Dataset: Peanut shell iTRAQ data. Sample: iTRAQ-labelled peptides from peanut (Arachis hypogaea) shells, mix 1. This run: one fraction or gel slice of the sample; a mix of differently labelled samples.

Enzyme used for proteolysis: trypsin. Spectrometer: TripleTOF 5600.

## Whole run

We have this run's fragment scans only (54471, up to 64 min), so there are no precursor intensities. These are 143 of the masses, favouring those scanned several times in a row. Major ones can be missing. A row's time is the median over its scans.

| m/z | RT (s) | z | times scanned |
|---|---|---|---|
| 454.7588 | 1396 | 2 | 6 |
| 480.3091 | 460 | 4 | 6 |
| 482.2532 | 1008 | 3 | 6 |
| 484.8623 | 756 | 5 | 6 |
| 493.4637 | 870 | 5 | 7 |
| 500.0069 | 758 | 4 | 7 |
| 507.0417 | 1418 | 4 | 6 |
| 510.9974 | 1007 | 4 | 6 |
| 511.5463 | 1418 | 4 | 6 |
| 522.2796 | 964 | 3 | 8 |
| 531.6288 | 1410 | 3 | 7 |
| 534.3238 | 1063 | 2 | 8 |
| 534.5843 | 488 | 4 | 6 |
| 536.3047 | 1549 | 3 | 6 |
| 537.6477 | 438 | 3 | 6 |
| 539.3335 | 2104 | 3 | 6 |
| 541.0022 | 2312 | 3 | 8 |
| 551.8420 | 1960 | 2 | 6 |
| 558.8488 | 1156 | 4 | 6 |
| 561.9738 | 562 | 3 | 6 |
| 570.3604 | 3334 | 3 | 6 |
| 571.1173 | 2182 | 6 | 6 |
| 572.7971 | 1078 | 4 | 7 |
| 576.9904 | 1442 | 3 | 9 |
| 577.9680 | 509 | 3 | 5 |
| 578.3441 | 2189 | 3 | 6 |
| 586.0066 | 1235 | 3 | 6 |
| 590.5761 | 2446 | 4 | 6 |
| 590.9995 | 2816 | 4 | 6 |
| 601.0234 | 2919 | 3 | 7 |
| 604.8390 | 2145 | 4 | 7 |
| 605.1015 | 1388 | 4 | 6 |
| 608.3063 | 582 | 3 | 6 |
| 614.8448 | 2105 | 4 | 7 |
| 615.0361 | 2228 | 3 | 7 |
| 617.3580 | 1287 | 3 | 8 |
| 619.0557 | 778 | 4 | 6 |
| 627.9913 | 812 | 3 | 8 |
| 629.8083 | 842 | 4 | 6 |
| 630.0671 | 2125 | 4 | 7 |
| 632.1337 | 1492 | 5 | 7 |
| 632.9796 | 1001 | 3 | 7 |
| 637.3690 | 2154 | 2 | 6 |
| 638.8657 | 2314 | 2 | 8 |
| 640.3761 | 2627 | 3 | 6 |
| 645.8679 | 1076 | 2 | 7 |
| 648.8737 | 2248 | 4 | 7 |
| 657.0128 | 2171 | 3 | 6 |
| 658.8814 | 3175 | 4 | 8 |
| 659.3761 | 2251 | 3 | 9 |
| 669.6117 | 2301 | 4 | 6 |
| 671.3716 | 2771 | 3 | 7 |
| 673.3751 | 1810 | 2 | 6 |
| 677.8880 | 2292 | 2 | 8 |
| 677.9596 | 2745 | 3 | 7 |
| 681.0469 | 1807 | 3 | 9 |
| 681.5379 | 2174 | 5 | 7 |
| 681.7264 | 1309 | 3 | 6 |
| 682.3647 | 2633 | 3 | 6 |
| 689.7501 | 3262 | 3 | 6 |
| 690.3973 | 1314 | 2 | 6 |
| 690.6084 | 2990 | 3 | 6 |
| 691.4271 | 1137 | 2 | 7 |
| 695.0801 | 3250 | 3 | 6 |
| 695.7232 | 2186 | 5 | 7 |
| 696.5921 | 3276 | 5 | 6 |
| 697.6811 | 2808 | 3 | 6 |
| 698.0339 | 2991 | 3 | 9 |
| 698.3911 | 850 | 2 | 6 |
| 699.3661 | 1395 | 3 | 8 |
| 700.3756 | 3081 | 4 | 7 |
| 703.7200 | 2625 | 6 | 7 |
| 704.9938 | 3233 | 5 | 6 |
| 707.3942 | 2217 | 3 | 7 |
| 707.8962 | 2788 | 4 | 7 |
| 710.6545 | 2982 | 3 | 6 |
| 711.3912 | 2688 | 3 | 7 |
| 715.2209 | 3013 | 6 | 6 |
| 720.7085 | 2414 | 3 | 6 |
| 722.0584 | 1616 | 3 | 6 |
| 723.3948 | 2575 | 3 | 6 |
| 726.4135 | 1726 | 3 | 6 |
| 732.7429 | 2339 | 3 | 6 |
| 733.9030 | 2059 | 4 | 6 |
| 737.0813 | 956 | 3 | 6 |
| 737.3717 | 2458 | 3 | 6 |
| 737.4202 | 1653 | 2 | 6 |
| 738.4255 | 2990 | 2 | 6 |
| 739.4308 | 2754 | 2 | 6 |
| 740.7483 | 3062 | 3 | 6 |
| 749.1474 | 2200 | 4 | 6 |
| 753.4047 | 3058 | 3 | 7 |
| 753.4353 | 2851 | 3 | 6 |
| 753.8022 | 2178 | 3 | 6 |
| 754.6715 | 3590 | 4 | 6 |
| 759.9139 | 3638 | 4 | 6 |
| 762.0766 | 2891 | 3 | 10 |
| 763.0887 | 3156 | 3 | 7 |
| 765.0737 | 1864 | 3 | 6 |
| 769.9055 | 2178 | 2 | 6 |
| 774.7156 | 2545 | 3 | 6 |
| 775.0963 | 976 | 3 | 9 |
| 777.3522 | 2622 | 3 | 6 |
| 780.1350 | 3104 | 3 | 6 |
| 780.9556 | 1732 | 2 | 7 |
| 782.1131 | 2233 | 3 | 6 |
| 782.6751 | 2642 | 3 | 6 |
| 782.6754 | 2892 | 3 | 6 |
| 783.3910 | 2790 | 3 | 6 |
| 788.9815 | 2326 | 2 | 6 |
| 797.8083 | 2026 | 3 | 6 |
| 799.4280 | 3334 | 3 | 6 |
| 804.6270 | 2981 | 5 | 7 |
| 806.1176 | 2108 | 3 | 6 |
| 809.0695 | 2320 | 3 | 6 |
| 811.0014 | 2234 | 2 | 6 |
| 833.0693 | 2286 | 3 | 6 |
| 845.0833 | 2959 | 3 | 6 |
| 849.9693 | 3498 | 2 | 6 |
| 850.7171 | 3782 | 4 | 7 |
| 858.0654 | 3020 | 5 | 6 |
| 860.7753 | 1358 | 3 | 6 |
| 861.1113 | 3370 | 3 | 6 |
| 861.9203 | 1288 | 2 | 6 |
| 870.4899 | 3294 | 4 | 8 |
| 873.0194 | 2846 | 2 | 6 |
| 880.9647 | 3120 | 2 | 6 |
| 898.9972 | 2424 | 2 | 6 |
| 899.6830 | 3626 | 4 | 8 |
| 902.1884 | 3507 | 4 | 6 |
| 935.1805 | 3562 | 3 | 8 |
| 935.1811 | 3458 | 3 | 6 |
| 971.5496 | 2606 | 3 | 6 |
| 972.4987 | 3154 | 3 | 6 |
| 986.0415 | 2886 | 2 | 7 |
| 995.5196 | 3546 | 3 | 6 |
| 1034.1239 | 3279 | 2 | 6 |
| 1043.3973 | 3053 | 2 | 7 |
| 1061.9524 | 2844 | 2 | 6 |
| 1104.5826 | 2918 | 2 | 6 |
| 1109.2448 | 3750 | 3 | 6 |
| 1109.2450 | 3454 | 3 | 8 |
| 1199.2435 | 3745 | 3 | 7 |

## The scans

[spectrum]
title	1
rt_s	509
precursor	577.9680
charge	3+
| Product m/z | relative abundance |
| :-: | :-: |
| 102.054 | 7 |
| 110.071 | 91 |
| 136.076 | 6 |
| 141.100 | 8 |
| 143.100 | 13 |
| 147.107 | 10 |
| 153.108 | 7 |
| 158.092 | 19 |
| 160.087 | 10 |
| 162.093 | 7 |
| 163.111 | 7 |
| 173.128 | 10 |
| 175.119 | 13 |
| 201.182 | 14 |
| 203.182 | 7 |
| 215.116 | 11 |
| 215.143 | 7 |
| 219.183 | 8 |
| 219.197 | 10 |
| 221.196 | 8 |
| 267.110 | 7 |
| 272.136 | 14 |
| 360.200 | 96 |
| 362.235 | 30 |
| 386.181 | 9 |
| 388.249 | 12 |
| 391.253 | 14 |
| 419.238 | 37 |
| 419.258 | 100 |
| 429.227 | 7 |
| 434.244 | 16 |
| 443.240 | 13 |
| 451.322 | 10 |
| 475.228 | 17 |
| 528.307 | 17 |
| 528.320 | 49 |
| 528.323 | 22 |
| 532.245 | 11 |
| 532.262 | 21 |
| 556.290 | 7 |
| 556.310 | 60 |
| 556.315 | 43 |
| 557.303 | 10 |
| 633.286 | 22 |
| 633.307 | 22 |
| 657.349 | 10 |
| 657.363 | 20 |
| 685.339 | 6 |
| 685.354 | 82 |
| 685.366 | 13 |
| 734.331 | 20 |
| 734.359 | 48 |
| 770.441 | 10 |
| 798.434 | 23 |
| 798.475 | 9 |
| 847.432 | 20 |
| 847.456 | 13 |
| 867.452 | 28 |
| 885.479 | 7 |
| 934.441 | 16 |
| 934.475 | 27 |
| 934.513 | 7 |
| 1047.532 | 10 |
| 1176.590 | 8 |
Best candidate: [iTRAQ8plex]-GGHELSLTTGN[Deamidated]AGGR
Chance of being right: 99%
Fragment matches: 175.119 -> y1; 360.200 -> y4; 475.228 -> y5; 532.245 -> y6; 633.286 -> y7; 734.331 -> y8; 847.432 -> y9; 934.475 -> y10; 1047.532 -> y11; 1176.590 -> y12; 362.235 -> b1; 419.258 -> b2; 556.315 -> b3; 685.354 -> b4; 798.434 -> b5; 885.479 -> b6; 443.240 -> b6²⁺; 158.092 -> y1-NH3; 215.116 -> y2-NH3; 272.136 -> y3-NH3; 867.452 -> b6-H2O; 391.253 -> a2; 528.320 -> a3; 657.363 -> a4; 267.110 -> int HE; 102.054 -> imm(E); 110.071 -> imm(H)

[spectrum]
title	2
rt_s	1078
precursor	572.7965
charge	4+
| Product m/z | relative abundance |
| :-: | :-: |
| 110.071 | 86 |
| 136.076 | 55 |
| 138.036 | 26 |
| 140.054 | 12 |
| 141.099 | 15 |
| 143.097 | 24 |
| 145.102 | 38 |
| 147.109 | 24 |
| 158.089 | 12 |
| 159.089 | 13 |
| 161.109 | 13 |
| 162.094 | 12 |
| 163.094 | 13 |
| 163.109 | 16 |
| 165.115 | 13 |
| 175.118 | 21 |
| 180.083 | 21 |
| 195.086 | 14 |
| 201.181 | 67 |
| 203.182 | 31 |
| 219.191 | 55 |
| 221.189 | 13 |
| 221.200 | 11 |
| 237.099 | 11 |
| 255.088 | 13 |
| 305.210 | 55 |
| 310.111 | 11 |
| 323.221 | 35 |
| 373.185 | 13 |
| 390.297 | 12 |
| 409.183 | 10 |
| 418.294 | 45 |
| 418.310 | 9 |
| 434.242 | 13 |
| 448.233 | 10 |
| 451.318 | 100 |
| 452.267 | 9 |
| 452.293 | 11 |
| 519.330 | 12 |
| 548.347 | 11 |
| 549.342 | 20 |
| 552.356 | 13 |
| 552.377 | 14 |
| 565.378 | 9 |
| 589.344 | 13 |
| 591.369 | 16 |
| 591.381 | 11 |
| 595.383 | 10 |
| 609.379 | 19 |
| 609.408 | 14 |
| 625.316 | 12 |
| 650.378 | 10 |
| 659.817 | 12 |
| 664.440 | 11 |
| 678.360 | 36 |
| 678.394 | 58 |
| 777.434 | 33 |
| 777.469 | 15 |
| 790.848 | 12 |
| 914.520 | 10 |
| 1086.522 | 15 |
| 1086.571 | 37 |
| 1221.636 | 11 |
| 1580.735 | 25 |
Best candidate: [iTRAQ8plex]-LMEVHGDYSEDVGTK[iTRAQ8plex]
Chance of being right: 99%
Fragment matches: 451.318 -> y1; 552.356 -> y2; 609.379 -> y3; 418.294 -> b1; 549.342 -> b2; 777.434 -> b4; 914.520 -> b5; 1086.571 -> b7; 625.316 -> b8²⁺; 1580.735 -> b11; 790.848 -> b11²⁺; 591.381 -> y3-H2O; 659.817 -> b9-H2O²⁺; 390.297 -> a1; 650.378 -> a3; 409.183 -> int VHGD; 110.071 -> imm(H); 136.076 -> imm(Y); 305.210 -> tag ion

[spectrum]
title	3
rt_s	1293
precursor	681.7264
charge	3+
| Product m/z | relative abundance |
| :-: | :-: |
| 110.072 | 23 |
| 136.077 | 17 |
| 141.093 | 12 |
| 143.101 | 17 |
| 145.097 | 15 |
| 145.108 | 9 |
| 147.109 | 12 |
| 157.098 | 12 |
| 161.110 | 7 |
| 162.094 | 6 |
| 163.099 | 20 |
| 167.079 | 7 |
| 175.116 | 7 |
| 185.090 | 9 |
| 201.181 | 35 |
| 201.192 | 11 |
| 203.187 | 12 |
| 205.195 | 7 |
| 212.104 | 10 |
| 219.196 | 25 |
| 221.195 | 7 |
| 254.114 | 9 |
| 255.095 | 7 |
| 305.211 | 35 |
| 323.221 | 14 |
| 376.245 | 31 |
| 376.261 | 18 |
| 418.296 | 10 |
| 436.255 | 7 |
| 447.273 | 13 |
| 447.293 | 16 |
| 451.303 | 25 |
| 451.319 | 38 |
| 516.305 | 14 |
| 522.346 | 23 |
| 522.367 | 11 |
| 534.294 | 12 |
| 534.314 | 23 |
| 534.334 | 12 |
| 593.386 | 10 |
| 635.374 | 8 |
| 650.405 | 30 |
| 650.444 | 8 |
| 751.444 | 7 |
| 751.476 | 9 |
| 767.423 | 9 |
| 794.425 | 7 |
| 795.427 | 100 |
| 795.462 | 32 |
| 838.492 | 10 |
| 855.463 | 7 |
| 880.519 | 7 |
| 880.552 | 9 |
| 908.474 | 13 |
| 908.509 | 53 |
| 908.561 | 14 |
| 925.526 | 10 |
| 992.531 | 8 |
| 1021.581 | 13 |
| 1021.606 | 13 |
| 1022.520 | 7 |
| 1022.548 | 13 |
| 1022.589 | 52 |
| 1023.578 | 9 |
Best candidate: [iTRAQ8plex]-AASFNIIPSSTGAAK[iTRAQ8plex]
Chance of being right: 99%
Fragment matches: 451.319 -> y1; 522.346 -> y2; 593.386 -> y3; 650.405 -> y4; 751.476 -> y5; 838.492 -> y6; 925.526 -> y7; 1022.589 -> y8; 376.245 -> b1; 447.293 -> b2; 534.314 -> b3; 795.427 -> b5; 908.509 -> b6; 1021.606 -> b7; 516.305 -> b3-H2O; 880.519 -> a6; 157.098 -> int PS-CO; 167.079 -> int PS-H2O; 185.090 -> int PS; 305.211 -> tag ion

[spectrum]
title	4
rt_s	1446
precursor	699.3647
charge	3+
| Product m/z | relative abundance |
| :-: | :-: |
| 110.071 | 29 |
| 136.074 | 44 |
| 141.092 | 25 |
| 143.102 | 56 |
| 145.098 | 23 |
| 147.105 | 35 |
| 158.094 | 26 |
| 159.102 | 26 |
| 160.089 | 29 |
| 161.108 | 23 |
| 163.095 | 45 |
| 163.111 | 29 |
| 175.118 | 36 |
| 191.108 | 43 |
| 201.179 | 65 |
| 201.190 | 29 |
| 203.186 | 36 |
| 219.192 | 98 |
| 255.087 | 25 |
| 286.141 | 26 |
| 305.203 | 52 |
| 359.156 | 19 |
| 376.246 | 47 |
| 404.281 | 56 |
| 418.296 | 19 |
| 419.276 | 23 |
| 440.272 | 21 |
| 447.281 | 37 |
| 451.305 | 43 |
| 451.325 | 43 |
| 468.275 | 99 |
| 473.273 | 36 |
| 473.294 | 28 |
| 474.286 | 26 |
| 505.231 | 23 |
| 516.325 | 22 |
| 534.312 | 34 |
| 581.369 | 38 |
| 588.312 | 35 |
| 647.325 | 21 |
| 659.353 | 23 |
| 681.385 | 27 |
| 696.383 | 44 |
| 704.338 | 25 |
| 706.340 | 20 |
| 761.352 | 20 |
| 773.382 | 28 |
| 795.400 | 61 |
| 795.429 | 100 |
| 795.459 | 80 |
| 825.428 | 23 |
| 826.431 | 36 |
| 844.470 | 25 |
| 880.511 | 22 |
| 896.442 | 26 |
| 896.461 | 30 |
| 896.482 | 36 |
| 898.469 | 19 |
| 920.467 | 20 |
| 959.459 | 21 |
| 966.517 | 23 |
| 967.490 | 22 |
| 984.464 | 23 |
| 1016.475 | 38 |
Best candidate: [iTRAQ8plex]-YLN[Deamidated]EAALGDANADAINR
Chance of being right: 99%
Fragment matches: 175.118 -> y1; 588.312 -> y5; 659.353 -> y6; 773.382 -> y7; 959.459 -> y9; 1016.475 -> y10; 468.275 -> b1; 581.369 -> b2; 696.383 -> b3; 825.428 -> b4; 896.461 -> b5; 967.490 -> b6; 158.094 -> y1-NH3; 286.141 -> y5-NH3²⁺; 826.431 -> y8-H2O; 136.074 -> imm(Y)

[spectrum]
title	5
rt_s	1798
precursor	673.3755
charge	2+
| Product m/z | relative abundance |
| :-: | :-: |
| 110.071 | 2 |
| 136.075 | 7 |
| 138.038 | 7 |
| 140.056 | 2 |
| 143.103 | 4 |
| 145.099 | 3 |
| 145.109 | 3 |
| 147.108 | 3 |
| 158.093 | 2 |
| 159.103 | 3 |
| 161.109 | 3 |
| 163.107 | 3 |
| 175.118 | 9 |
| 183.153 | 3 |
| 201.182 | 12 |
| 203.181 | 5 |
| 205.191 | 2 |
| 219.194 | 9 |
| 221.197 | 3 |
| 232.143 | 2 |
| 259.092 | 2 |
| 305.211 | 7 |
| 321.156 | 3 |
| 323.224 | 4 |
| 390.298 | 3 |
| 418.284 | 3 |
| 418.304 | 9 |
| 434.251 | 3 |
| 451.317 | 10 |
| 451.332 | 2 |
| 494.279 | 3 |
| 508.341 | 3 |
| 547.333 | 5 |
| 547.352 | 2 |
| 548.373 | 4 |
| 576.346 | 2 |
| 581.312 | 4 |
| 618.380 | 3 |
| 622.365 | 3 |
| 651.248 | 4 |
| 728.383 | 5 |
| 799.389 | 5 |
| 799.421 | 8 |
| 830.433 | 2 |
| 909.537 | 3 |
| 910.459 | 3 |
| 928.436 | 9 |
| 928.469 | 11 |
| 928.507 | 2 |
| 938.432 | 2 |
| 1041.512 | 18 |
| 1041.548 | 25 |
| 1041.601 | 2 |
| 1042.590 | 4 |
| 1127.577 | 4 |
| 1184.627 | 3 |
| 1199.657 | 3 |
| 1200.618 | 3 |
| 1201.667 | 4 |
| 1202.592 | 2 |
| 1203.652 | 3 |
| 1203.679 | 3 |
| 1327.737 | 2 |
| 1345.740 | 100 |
Best candidate: [iTRAQ8plex]-LEAFSGVYR
Chance of being right: 99%
Fragment matches: 175.118 -> y1; 494.279 -> y4; 581.312 -> y5; 728.383 -> y6; 799.421 -> y7; 928.469 -> y8; 418.304 -> b1; 547.333 -> b2; 618.380 -> b3; 158.093 -> y1-NH3; 321.156 -> y2-NH3; 910.459 -> y8-H2O; 390.298 -> a1; 136.075 -> imm(Y)

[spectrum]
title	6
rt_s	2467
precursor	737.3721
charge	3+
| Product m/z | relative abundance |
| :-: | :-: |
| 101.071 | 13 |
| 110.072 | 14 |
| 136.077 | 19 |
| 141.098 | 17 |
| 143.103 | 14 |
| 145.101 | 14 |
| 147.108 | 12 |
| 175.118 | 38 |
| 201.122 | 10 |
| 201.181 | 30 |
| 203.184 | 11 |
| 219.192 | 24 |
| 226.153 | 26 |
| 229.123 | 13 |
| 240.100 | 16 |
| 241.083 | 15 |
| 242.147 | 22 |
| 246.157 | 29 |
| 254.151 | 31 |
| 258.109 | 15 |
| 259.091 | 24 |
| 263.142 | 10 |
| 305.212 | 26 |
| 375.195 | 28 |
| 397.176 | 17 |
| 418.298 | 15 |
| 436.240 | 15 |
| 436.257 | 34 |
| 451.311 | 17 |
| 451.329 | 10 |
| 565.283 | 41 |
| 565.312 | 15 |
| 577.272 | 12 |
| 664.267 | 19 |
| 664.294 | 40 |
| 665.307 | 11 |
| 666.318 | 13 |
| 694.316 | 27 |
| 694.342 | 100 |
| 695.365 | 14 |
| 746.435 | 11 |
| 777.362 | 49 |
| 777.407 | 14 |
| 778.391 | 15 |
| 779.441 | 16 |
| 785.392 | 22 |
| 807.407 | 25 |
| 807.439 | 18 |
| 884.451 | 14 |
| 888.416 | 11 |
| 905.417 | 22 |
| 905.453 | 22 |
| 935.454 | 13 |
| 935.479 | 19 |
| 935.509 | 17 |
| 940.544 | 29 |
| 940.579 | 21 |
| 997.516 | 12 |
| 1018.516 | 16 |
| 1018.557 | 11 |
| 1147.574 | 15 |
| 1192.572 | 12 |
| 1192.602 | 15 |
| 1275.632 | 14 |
Best candidate: [iTRAQ8plex]-MEELQQELQLSSDEAR
Chance of being right: 99%
Fragment matches: 175.118 -> y1; 246.157 -> y2; 375.195 -> y3; 664.294 -> y6; 777.362 -> y7; 905.417 -> y8; 1018.516 -> y9; 1147.574 -> y10; 1275.632 -> y11; 436.257 -> b1; 694.342 -> b3; 807.407 -> b4; 935.479 -> b5; 1192.572 -> b7; 888.416 -> y8-NH3; 565.283 -> y10-H2O²⁺; 101.071 -> imm(Q); 305.212 -> tag ion

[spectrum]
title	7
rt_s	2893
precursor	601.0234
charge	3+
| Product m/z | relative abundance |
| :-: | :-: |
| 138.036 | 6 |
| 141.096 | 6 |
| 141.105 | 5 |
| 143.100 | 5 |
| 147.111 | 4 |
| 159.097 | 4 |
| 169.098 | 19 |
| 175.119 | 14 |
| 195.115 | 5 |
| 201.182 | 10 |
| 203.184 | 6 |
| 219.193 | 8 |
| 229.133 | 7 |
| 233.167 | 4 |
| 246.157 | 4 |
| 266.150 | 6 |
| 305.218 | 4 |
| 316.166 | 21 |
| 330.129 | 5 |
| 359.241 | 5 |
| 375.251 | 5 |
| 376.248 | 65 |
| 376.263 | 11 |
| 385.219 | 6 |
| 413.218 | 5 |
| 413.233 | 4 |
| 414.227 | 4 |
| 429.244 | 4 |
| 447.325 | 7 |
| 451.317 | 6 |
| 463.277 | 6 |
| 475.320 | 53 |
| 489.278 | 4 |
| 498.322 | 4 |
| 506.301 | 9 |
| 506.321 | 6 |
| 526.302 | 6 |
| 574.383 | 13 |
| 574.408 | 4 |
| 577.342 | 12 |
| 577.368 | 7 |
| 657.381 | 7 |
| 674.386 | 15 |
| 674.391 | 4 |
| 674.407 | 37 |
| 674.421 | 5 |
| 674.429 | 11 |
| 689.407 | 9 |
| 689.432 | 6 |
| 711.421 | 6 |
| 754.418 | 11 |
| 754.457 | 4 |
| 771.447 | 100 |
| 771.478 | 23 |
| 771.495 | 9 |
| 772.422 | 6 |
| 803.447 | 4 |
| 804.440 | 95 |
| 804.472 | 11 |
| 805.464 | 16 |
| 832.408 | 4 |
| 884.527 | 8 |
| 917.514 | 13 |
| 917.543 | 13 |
Best candidate: [iTRAQ8plex]-AVVDDILPPAFLAR
Chance of being right: 99%
Fragment matches: 175.119 -> y1; 246.157 -> y2; 359.241 -> y3; 506.301 -> y4; 577.342 -> y5; 674.391 -> y6; 771.447 -> y7; 884.527 -> y8; 376.248 -> b1; 475.320 -> b2; 574.383 -> b3; 689.407 -> b4; 804.440 -> b5; 917.514 -> b6; 229.133 -> y2-NH3; 489.278 -> y4-NH3; 657.381 -> y6-NH3; 754.418 -> y7-NH3; 447.325 -> a2; 169.098 -> int PA; 266.150 -> int PPA; 316.166 -> int PAF; 330.129 -> int VDD; 413.218 -> int PPAF; 429.244 -> int PAFL; 526.302 -> int PPAFL

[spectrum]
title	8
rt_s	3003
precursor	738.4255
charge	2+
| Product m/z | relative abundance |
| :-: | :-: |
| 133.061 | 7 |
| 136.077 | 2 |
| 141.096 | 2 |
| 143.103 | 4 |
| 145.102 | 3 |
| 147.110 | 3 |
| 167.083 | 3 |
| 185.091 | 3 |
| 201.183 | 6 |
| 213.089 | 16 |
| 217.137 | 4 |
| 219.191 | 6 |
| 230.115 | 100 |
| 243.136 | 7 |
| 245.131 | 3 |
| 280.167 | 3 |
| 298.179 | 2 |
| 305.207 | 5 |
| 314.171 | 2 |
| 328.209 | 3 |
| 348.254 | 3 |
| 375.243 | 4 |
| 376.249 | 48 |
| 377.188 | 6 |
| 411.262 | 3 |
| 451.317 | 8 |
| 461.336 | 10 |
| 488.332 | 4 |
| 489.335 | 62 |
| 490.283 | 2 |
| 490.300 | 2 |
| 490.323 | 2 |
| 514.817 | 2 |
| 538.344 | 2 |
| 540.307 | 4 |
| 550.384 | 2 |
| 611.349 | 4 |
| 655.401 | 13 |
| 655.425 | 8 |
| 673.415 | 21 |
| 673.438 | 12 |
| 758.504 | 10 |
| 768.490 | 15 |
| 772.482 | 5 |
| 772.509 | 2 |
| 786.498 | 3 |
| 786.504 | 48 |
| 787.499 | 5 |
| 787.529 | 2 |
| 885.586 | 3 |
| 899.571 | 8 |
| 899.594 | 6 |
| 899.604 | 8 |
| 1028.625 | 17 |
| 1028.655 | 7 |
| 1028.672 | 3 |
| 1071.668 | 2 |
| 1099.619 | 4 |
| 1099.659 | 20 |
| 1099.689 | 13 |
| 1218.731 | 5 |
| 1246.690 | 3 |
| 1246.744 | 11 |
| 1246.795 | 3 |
Best candidate: [iTRAQ8plex]-ALPSIIEAFPN
Chance of being right: 99%
Fragment matches: 133.061 -> y1; 230.115 -> y2; 377.188 -> y3; 376.249 -> b1; 489.335 -> b2; 673.415 -> b4; 786.504 -> b5; 899.594 -> b6; 1028.625 -> b7; 1099.659 -> b8; 1246.744 -> b9; 213.089 -> y2-NH3; 655.401 -> b4-H2O; 768.490 -> b5-H2O; 348.254 -> a1; 461.336 -> a2; 1071.668 -> a8; 167.083 -> int PS-H2O; 185.091 -> int PS; 243.136 -> int IE; 245.131 -> int FP; 280.167 -> int LPS-H2O; 298.179 -> int LPS; 314.171 -> int IEA; 411.262 -> int LPSI; 540.307 -> int PSIIE

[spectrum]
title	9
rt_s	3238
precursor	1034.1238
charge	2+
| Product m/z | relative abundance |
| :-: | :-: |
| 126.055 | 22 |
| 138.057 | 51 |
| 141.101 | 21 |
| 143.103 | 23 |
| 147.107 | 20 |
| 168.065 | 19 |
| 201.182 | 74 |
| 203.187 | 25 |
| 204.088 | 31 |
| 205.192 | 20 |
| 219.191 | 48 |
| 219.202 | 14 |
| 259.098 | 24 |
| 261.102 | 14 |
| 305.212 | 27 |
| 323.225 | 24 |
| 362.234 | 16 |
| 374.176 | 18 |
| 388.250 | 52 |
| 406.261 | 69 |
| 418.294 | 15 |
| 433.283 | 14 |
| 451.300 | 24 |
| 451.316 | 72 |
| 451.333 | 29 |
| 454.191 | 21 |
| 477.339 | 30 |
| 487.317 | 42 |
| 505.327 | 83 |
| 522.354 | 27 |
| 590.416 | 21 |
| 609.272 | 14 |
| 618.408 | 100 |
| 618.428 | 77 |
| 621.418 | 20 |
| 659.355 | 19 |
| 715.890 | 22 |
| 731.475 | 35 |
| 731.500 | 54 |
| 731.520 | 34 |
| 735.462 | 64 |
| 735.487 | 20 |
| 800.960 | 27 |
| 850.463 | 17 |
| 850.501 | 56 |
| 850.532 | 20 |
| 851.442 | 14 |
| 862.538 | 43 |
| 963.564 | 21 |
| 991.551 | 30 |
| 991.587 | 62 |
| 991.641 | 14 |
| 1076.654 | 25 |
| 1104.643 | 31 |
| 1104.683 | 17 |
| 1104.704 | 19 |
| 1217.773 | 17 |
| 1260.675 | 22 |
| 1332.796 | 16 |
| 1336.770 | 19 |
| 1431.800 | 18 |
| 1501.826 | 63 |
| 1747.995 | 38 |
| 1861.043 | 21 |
Best candidate: [iTRAQ8plex]-TVLIMELIN[Deamidated]NVAK[iTRAQ8plex]
Chance of being right: 99%
Fragment matches: 451.316 -> y1; 522.354 -> y2; 621.418 -> y3; 735.462 -> y4; 850.501 -> y5; 963.564 -> y6; 1076.654 -> y7; 1336.770 -> y9; 406.261 -> b1; 505.327 -> b2; 618.408 -> b3; 731.500 -> b4; 862.538 -> b5; 991.587 -> b6; 1104.683 -> b7; 1332.796 -> b9; 1431.800 -> y10-H2O; 487.317 -> b2-H2O; 477.339 -> a2; 590.416 -> a3; 374.176 -> int IME; 305.212 -> tag ion

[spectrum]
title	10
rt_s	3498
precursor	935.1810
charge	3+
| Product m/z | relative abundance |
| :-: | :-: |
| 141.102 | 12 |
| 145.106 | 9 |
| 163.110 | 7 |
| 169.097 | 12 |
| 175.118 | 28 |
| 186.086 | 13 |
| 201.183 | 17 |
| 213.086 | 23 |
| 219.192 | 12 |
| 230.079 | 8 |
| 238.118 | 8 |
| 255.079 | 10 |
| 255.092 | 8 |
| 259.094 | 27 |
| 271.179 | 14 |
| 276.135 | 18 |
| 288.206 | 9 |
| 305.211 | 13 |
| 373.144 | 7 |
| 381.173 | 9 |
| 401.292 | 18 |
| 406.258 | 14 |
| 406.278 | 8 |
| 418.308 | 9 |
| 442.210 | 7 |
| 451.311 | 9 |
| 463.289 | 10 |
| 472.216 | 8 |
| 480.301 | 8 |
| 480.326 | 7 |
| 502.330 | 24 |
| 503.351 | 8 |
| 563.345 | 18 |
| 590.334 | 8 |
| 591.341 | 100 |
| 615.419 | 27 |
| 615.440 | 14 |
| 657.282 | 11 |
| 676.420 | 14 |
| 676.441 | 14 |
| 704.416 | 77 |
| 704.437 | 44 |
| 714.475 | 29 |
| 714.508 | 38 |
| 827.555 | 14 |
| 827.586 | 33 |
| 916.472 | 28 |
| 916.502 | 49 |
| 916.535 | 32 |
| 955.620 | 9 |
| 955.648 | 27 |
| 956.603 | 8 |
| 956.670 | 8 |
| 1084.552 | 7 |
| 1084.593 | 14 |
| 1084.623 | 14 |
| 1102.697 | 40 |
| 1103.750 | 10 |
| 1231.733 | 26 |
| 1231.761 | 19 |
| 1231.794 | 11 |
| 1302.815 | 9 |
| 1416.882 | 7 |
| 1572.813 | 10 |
Best candidate: [iTRAQ8plex]-TGQLPDPASTDNAEFQIVLTIIR
Chance of being right: 99%
Fragment matches: 175.118 -> y1; 288.206 -> y2; 401.292 -> y3; 502.330 -> y4; 615.419 -> y5; 714.475 -> y6; 827.586 -> y7; 955.620 -> y8; 1102.697 -> y9; 1231.733 -> y10; 406.258 -> b1; 463.289 -> b2; 591.341 -> b3; 704.416 -> b4; 916.502 -> b6; 1084.593 -> b8; 271.179 -> y2-NH3; 563.345 -> a3; 141.102 -> int PA-CO; 169.097 -> int PA; 186.086 -> int GQ; 213.086 -> int PD; 230.079 -> int DN; 276.135 -> int FQ; 305.211 -> tag ion

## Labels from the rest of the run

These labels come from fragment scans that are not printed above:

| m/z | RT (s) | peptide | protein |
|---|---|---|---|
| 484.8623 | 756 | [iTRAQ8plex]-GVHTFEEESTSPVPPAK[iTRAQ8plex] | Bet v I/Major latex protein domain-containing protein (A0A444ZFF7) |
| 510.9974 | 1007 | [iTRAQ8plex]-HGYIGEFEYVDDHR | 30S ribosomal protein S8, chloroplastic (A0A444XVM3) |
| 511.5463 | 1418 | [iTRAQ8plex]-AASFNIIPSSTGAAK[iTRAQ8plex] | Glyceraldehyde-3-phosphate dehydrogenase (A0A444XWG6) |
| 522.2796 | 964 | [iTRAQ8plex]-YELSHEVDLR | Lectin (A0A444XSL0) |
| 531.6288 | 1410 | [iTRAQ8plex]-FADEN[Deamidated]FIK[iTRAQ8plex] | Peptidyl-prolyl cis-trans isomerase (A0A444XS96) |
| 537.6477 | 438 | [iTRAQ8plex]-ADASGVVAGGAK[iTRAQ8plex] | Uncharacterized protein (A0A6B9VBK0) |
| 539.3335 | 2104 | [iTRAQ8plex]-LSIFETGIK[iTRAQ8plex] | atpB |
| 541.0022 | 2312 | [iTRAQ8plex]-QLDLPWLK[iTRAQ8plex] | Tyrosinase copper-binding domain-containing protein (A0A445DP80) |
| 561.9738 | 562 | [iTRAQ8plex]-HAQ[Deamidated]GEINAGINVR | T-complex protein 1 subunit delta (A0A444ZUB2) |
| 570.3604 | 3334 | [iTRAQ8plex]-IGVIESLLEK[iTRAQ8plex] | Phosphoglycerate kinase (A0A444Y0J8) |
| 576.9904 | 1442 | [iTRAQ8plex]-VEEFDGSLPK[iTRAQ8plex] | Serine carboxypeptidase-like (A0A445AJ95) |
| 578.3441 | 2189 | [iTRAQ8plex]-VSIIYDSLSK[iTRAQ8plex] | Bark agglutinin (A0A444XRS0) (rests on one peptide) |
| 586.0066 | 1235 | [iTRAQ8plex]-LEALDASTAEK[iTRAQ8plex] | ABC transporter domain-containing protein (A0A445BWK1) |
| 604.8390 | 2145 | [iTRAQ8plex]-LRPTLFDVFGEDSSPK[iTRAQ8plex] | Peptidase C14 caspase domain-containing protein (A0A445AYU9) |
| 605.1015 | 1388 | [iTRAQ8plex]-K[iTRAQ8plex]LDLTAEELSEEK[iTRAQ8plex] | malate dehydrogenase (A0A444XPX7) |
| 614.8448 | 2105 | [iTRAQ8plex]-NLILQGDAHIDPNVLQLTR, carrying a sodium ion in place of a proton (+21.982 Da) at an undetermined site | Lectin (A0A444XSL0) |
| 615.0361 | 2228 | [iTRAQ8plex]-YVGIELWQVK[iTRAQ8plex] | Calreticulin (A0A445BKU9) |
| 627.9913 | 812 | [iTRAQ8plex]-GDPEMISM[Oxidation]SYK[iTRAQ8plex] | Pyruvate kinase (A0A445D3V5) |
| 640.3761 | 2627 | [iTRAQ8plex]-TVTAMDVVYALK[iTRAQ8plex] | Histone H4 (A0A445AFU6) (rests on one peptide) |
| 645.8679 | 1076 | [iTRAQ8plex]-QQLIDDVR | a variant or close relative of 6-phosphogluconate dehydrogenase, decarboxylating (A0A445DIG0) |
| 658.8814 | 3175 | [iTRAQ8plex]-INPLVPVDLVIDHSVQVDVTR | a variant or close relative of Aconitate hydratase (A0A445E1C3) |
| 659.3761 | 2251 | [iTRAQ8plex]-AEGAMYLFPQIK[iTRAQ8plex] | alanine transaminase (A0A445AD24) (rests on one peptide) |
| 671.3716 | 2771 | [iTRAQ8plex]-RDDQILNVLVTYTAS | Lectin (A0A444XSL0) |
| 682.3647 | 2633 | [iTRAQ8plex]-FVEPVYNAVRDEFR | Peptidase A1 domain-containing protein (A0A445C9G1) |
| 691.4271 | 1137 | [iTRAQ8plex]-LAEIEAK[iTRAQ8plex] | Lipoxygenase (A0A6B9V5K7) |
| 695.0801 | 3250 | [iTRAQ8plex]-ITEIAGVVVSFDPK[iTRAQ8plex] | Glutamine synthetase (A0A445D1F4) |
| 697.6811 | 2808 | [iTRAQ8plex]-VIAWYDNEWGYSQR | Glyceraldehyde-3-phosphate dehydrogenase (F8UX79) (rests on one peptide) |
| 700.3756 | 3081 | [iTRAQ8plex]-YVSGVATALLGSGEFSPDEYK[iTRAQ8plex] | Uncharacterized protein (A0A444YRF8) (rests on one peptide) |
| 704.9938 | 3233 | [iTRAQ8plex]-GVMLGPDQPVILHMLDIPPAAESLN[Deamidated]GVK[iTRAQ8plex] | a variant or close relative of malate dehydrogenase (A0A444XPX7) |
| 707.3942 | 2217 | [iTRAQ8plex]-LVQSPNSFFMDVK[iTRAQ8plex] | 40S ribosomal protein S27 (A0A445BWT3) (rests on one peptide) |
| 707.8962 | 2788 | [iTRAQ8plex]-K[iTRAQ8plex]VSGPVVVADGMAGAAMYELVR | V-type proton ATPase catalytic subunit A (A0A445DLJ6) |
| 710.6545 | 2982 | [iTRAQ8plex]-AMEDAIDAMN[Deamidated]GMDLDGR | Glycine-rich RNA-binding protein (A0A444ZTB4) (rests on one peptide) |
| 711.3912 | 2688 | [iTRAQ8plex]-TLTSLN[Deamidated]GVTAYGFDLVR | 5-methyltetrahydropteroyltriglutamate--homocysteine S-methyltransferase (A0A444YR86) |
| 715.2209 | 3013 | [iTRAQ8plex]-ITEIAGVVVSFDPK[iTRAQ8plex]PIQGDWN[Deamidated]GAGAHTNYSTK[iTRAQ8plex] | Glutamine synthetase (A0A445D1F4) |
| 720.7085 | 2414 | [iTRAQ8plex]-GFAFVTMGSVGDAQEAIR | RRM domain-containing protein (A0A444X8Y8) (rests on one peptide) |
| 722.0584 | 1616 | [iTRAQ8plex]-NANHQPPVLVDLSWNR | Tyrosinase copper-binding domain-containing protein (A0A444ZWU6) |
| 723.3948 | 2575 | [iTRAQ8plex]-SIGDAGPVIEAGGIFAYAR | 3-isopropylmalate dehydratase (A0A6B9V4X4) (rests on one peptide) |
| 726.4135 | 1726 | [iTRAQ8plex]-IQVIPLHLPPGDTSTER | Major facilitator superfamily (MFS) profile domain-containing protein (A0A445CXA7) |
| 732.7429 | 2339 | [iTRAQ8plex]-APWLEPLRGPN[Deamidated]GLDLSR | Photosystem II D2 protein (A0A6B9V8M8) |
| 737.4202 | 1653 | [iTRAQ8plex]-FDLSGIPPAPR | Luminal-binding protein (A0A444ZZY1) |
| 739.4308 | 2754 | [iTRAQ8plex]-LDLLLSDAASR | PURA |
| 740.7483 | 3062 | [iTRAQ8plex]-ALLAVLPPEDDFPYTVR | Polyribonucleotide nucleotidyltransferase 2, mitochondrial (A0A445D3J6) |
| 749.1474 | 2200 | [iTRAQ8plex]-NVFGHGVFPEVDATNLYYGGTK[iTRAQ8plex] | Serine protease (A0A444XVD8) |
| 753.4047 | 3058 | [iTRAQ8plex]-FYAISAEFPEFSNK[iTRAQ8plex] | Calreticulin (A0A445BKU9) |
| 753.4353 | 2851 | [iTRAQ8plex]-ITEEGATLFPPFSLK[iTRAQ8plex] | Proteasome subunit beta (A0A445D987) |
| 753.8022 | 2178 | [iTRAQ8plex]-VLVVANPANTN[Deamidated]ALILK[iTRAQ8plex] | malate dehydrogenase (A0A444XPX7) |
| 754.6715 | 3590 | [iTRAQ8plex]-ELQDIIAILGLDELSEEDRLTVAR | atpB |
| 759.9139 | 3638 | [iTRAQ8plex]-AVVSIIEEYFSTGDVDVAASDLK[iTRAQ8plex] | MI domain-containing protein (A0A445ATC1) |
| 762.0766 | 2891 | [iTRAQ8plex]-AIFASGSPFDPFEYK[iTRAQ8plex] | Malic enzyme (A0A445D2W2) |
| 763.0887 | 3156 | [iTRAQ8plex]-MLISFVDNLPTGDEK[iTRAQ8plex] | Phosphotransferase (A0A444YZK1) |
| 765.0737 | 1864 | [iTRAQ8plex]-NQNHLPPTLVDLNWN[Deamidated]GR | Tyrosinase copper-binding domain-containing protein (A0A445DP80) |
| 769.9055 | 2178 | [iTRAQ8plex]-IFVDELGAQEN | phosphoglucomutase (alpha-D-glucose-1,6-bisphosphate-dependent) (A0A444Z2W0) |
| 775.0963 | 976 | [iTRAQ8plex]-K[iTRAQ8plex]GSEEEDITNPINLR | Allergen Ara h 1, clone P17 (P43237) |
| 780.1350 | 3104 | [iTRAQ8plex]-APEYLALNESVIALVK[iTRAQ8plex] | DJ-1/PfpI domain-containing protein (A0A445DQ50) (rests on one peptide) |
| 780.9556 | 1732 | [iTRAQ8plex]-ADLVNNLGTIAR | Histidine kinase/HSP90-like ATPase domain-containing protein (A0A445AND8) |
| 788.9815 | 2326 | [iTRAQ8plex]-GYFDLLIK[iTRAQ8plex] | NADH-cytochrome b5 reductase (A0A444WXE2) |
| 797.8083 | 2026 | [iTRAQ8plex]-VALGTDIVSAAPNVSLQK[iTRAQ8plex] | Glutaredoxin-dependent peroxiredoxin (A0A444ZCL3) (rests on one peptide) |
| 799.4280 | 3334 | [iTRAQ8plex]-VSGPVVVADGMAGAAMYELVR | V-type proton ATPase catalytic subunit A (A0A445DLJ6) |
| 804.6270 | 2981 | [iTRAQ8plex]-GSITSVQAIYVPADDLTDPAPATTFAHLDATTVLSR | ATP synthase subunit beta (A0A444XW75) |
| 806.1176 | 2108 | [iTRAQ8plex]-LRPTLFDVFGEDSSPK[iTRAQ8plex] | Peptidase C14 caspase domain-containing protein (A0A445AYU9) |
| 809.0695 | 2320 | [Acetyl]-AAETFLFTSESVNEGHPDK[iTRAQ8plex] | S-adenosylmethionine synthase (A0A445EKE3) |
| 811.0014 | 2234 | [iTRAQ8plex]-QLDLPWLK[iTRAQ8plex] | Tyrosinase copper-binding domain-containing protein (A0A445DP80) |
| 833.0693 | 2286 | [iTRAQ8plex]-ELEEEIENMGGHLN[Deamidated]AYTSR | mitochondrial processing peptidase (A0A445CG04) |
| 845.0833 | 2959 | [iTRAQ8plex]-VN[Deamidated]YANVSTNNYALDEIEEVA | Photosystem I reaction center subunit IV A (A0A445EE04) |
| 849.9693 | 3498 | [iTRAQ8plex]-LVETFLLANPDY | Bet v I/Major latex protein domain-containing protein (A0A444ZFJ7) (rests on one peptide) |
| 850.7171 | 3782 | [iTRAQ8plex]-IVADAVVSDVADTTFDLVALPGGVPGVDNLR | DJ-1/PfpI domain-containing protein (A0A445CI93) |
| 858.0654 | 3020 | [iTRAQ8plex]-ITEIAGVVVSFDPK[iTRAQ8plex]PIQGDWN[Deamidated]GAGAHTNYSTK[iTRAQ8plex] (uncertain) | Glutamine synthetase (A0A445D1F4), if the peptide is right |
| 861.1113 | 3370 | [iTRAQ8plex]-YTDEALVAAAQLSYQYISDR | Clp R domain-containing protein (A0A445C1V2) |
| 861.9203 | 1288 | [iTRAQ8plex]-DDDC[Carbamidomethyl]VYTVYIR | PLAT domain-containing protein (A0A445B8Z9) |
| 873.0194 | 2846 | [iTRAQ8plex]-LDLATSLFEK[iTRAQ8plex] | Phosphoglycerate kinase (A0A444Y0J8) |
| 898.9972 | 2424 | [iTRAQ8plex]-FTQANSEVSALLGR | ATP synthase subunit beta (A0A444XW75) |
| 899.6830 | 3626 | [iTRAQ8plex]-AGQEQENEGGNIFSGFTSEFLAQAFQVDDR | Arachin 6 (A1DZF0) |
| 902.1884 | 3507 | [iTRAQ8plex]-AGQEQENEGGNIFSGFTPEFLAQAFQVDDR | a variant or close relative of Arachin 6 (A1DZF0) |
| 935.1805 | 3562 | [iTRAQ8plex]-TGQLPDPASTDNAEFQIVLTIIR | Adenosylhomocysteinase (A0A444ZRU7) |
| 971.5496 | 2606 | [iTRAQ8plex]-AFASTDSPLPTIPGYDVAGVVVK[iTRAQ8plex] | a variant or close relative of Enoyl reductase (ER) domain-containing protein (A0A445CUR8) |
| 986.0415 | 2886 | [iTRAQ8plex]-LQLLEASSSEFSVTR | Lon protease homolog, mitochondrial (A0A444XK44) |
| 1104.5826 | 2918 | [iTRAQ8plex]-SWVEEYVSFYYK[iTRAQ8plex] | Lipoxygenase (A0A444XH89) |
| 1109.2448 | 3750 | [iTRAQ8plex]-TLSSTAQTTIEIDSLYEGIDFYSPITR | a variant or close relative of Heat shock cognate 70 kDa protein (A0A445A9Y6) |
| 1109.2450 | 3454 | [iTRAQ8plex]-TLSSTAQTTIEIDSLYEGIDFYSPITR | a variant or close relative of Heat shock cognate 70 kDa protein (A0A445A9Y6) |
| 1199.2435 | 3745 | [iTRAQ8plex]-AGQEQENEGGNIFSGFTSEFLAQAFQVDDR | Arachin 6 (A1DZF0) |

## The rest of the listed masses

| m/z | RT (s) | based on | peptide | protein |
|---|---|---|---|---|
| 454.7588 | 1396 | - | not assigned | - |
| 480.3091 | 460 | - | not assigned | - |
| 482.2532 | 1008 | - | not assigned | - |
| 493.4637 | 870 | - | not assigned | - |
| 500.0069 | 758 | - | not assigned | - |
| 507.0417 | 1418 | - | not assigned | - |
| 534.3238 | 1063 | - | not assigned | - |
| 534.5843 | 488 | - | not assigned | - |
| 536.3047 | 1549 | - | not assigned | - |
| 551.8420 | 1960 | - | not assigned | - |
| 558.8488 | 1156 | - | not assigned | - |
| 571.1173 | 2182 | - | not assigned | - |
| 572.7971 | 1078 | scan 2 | [iTRAQ8plex]-LMEVHGDYSEDVGTK[iTRAQ8plex] | Small ribosomal subunit protein eS1 (A0A444Z7M9) |
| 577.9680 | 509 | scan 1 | [iTRAQ8plex]-GGHELSLTTGN[Deamidated]AGGR | Superoxide dismutase [Cu-Zn] (A0A445E4U2) |
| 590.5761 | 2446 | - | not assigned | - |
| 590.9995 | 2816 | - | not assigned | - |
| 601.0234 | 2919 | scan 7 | [iTRAQ8plex]-AVVDDILPPAFLAR | MI domain-containing protein (A0A445ATC1) |
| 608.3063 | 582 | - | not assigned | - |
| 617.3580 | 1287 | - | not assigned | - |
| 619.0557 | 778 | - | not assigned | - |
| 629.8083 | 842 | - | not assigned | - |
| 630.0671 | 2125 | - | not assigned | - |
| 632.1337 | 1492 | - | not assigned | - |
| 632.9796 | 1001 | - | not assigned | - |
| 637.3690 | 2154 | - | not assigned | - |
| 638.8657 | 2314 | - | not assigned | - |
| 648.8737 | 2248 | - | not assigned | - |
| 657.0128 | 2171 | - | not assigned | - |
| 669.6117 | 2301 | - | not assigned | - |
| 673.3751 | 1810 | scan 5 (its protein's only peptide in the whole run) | [iTRAQ8plex]-LEAFSGVYR | 40S ribosomal protein S7 (A0A445E194) (rests on one peptide) |
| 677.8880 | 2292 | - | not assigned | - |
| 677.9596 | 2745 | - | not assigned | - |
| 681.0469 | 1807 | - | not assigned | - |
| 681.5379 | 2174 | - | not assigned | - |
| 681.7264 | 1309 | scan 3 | [iTRAQ8plex]-AASFNIIPSSTGAAK[iTRAQ8plex] | Glyceraldehyde-3-phosphate dehydrogenase (A0A444XWG6) |
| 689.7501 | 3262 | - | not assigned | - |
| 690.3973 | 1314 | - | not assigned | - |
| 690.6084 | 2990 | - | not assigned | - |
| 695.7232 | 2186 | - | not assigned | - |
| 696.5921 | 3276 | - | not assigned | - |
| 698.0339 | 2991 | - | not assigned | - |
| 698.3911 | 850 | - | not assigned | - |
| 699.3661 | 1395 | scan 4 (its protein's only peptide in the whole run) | [iTRAQ8plex]-YLN[Deamidated]EAALGDANADAINR | Ribulose bisphosphate carboxylase/oxygenase activase, chloroplastic (A0A445DQJ5) (rests on one peptide) |
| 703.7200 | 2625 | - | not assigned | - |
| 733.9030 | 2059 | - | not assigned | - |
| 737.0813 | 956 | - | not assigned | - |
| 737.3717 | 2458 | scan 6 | [iTRAQ8plex]-MEELQQELQLSSDEAR | WIT1/2 N-terminal helical bundle domain-containing protein (A0A445E2K3) |
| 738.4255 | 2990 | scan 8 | [iTRAQ8plex]-ALPSIIEAFPN | O-methyltransferase domain-containing protein (A0A444Y6D7) |
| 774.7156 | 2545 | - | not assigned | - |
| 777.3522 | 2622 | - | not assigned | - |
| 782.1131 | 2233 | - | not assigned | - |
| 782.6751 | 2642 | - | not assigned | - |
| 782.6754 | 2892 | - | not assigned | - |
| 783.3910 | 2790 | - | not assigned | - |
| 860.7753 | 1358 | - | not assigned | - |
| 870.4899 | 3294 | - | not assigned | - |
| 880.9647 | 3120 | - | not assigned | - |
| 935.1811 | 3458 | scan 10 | [iTRAQ8plex]-TGQLPDPASTDNAEFQIVLTIIR | Adenosylhomocysteinase (A0A444ZRU7) |
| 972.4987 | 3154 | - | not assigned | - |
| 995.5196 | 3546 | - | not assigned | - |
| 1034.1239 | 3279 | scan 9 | [iTRAQ8plex]-TVLIMELIN[Deamidated]NVAK[iTRAQ8plex] | ATP synthase subunit beta (A0A444XW75) |
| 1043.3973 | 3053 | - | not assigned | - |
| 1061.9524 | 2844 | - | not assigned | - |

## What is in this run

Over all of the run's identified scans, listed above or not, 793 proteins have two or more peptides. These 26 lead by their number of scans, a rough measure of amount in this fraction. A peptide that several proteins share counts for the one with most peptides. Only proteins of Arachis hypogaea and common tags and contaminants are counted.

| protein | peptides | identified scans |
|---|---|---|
| Lectin (Ahy_B09g098987, A0A444XSL0) | 17 | 343 |
| Arachin 6 (A1DZF0) | 21 | 107 |
| Alpha-methyl-mannoside-specific lectin (Q70DJ5) | 10 | 100 |
| Lipoxygenase (Ahy_B09g095845, A0A444XH89) | 18 | 91 |
| Lipoxygenase (DS421_19g647410, A0A6B9V5K7) | 16 | 87 |
| SHSP domain-containing protein (Ahy_A07g033254, A0A445C8Q9) | 2 | 82 |
| Heat shock cognate 70 kDa protein (Ahy_B03g068396, A0A445A9Y6) | 16 | 77 |
| ATP synthase subunit beta (Ahy_B09g099922, A0A444XW75) | 15 | 76 |
| Catalase (Ahy_A08g037744, A0A445BRP0) | 14 | 74 |
| Aconitate hydratase (Ahy_A03g015651, A0A445E1C3) | 16 | 69 |
| Phosphoglycerate kinase (Ahy_B08g090732, A0A444Y0J8) | 11 | 62 |
| ATP synthase subunit beta, chloroplastic (atpB, A0A191UJ49) | 10 | 61 |
| 5-methyltetrahydropteroyltriglutamate--homocysteine S-methyltransferase (Ahy_B06g084100, A0A444YR86) | 12 | 60 |
| Tyrosinase copper-binding domain-containing protein (Ahy_A03g010959, A0A445DP80) | 7 | 58 |
| Legume lectin domain-containing protein (Ahy_A09g041438, A0A445BCR7) | 7 | 54 |
| Malic enzyme (Ahy_A05g023259, A0A445D2W2) | 15 | 50 |
| Agglutinin (Ahy_B09g099017, A0A444XSM6) | 8 | 49 |
| Bet v I/Major latex protein domain-containing protein (Ahy_B04g070188, A0A444ZFF7) | 6 | 48 |
| Legume lectin domain-containing protein (Ahy_A09g041435, A0A445BCS5) | 3 | 46 |
| malate dehydrogenase (Ahy_B09g097821, A0A444XPX7) | 7 | 45 |
| Elongation factor 1-alpha (Ahy_A09g041498, A0A445BD10) | 9 | 42 |
| Peptidyl-prolyl cis-trans isomerase (Ahy_B09g098848, A0A444XS96) | 6 | 42 |
| Adenosylhomocysteinase (Ahy_B03g061767, A0A444ZRU7) | 4 | 42 |
| Glyceraldehyde-3-phosphate dehydrogenase (Ahy_B08g088981, A0A444XWG6) | 4 | 41 |
| Clp R domain-containing protein (Ahy_A08g041178, A0A445C1V2) | 6 | 39 |
| Bet v I/Major latex protein domain-containing protein (Ahy_A08g040489, A0A445C009) | 8 | 38 |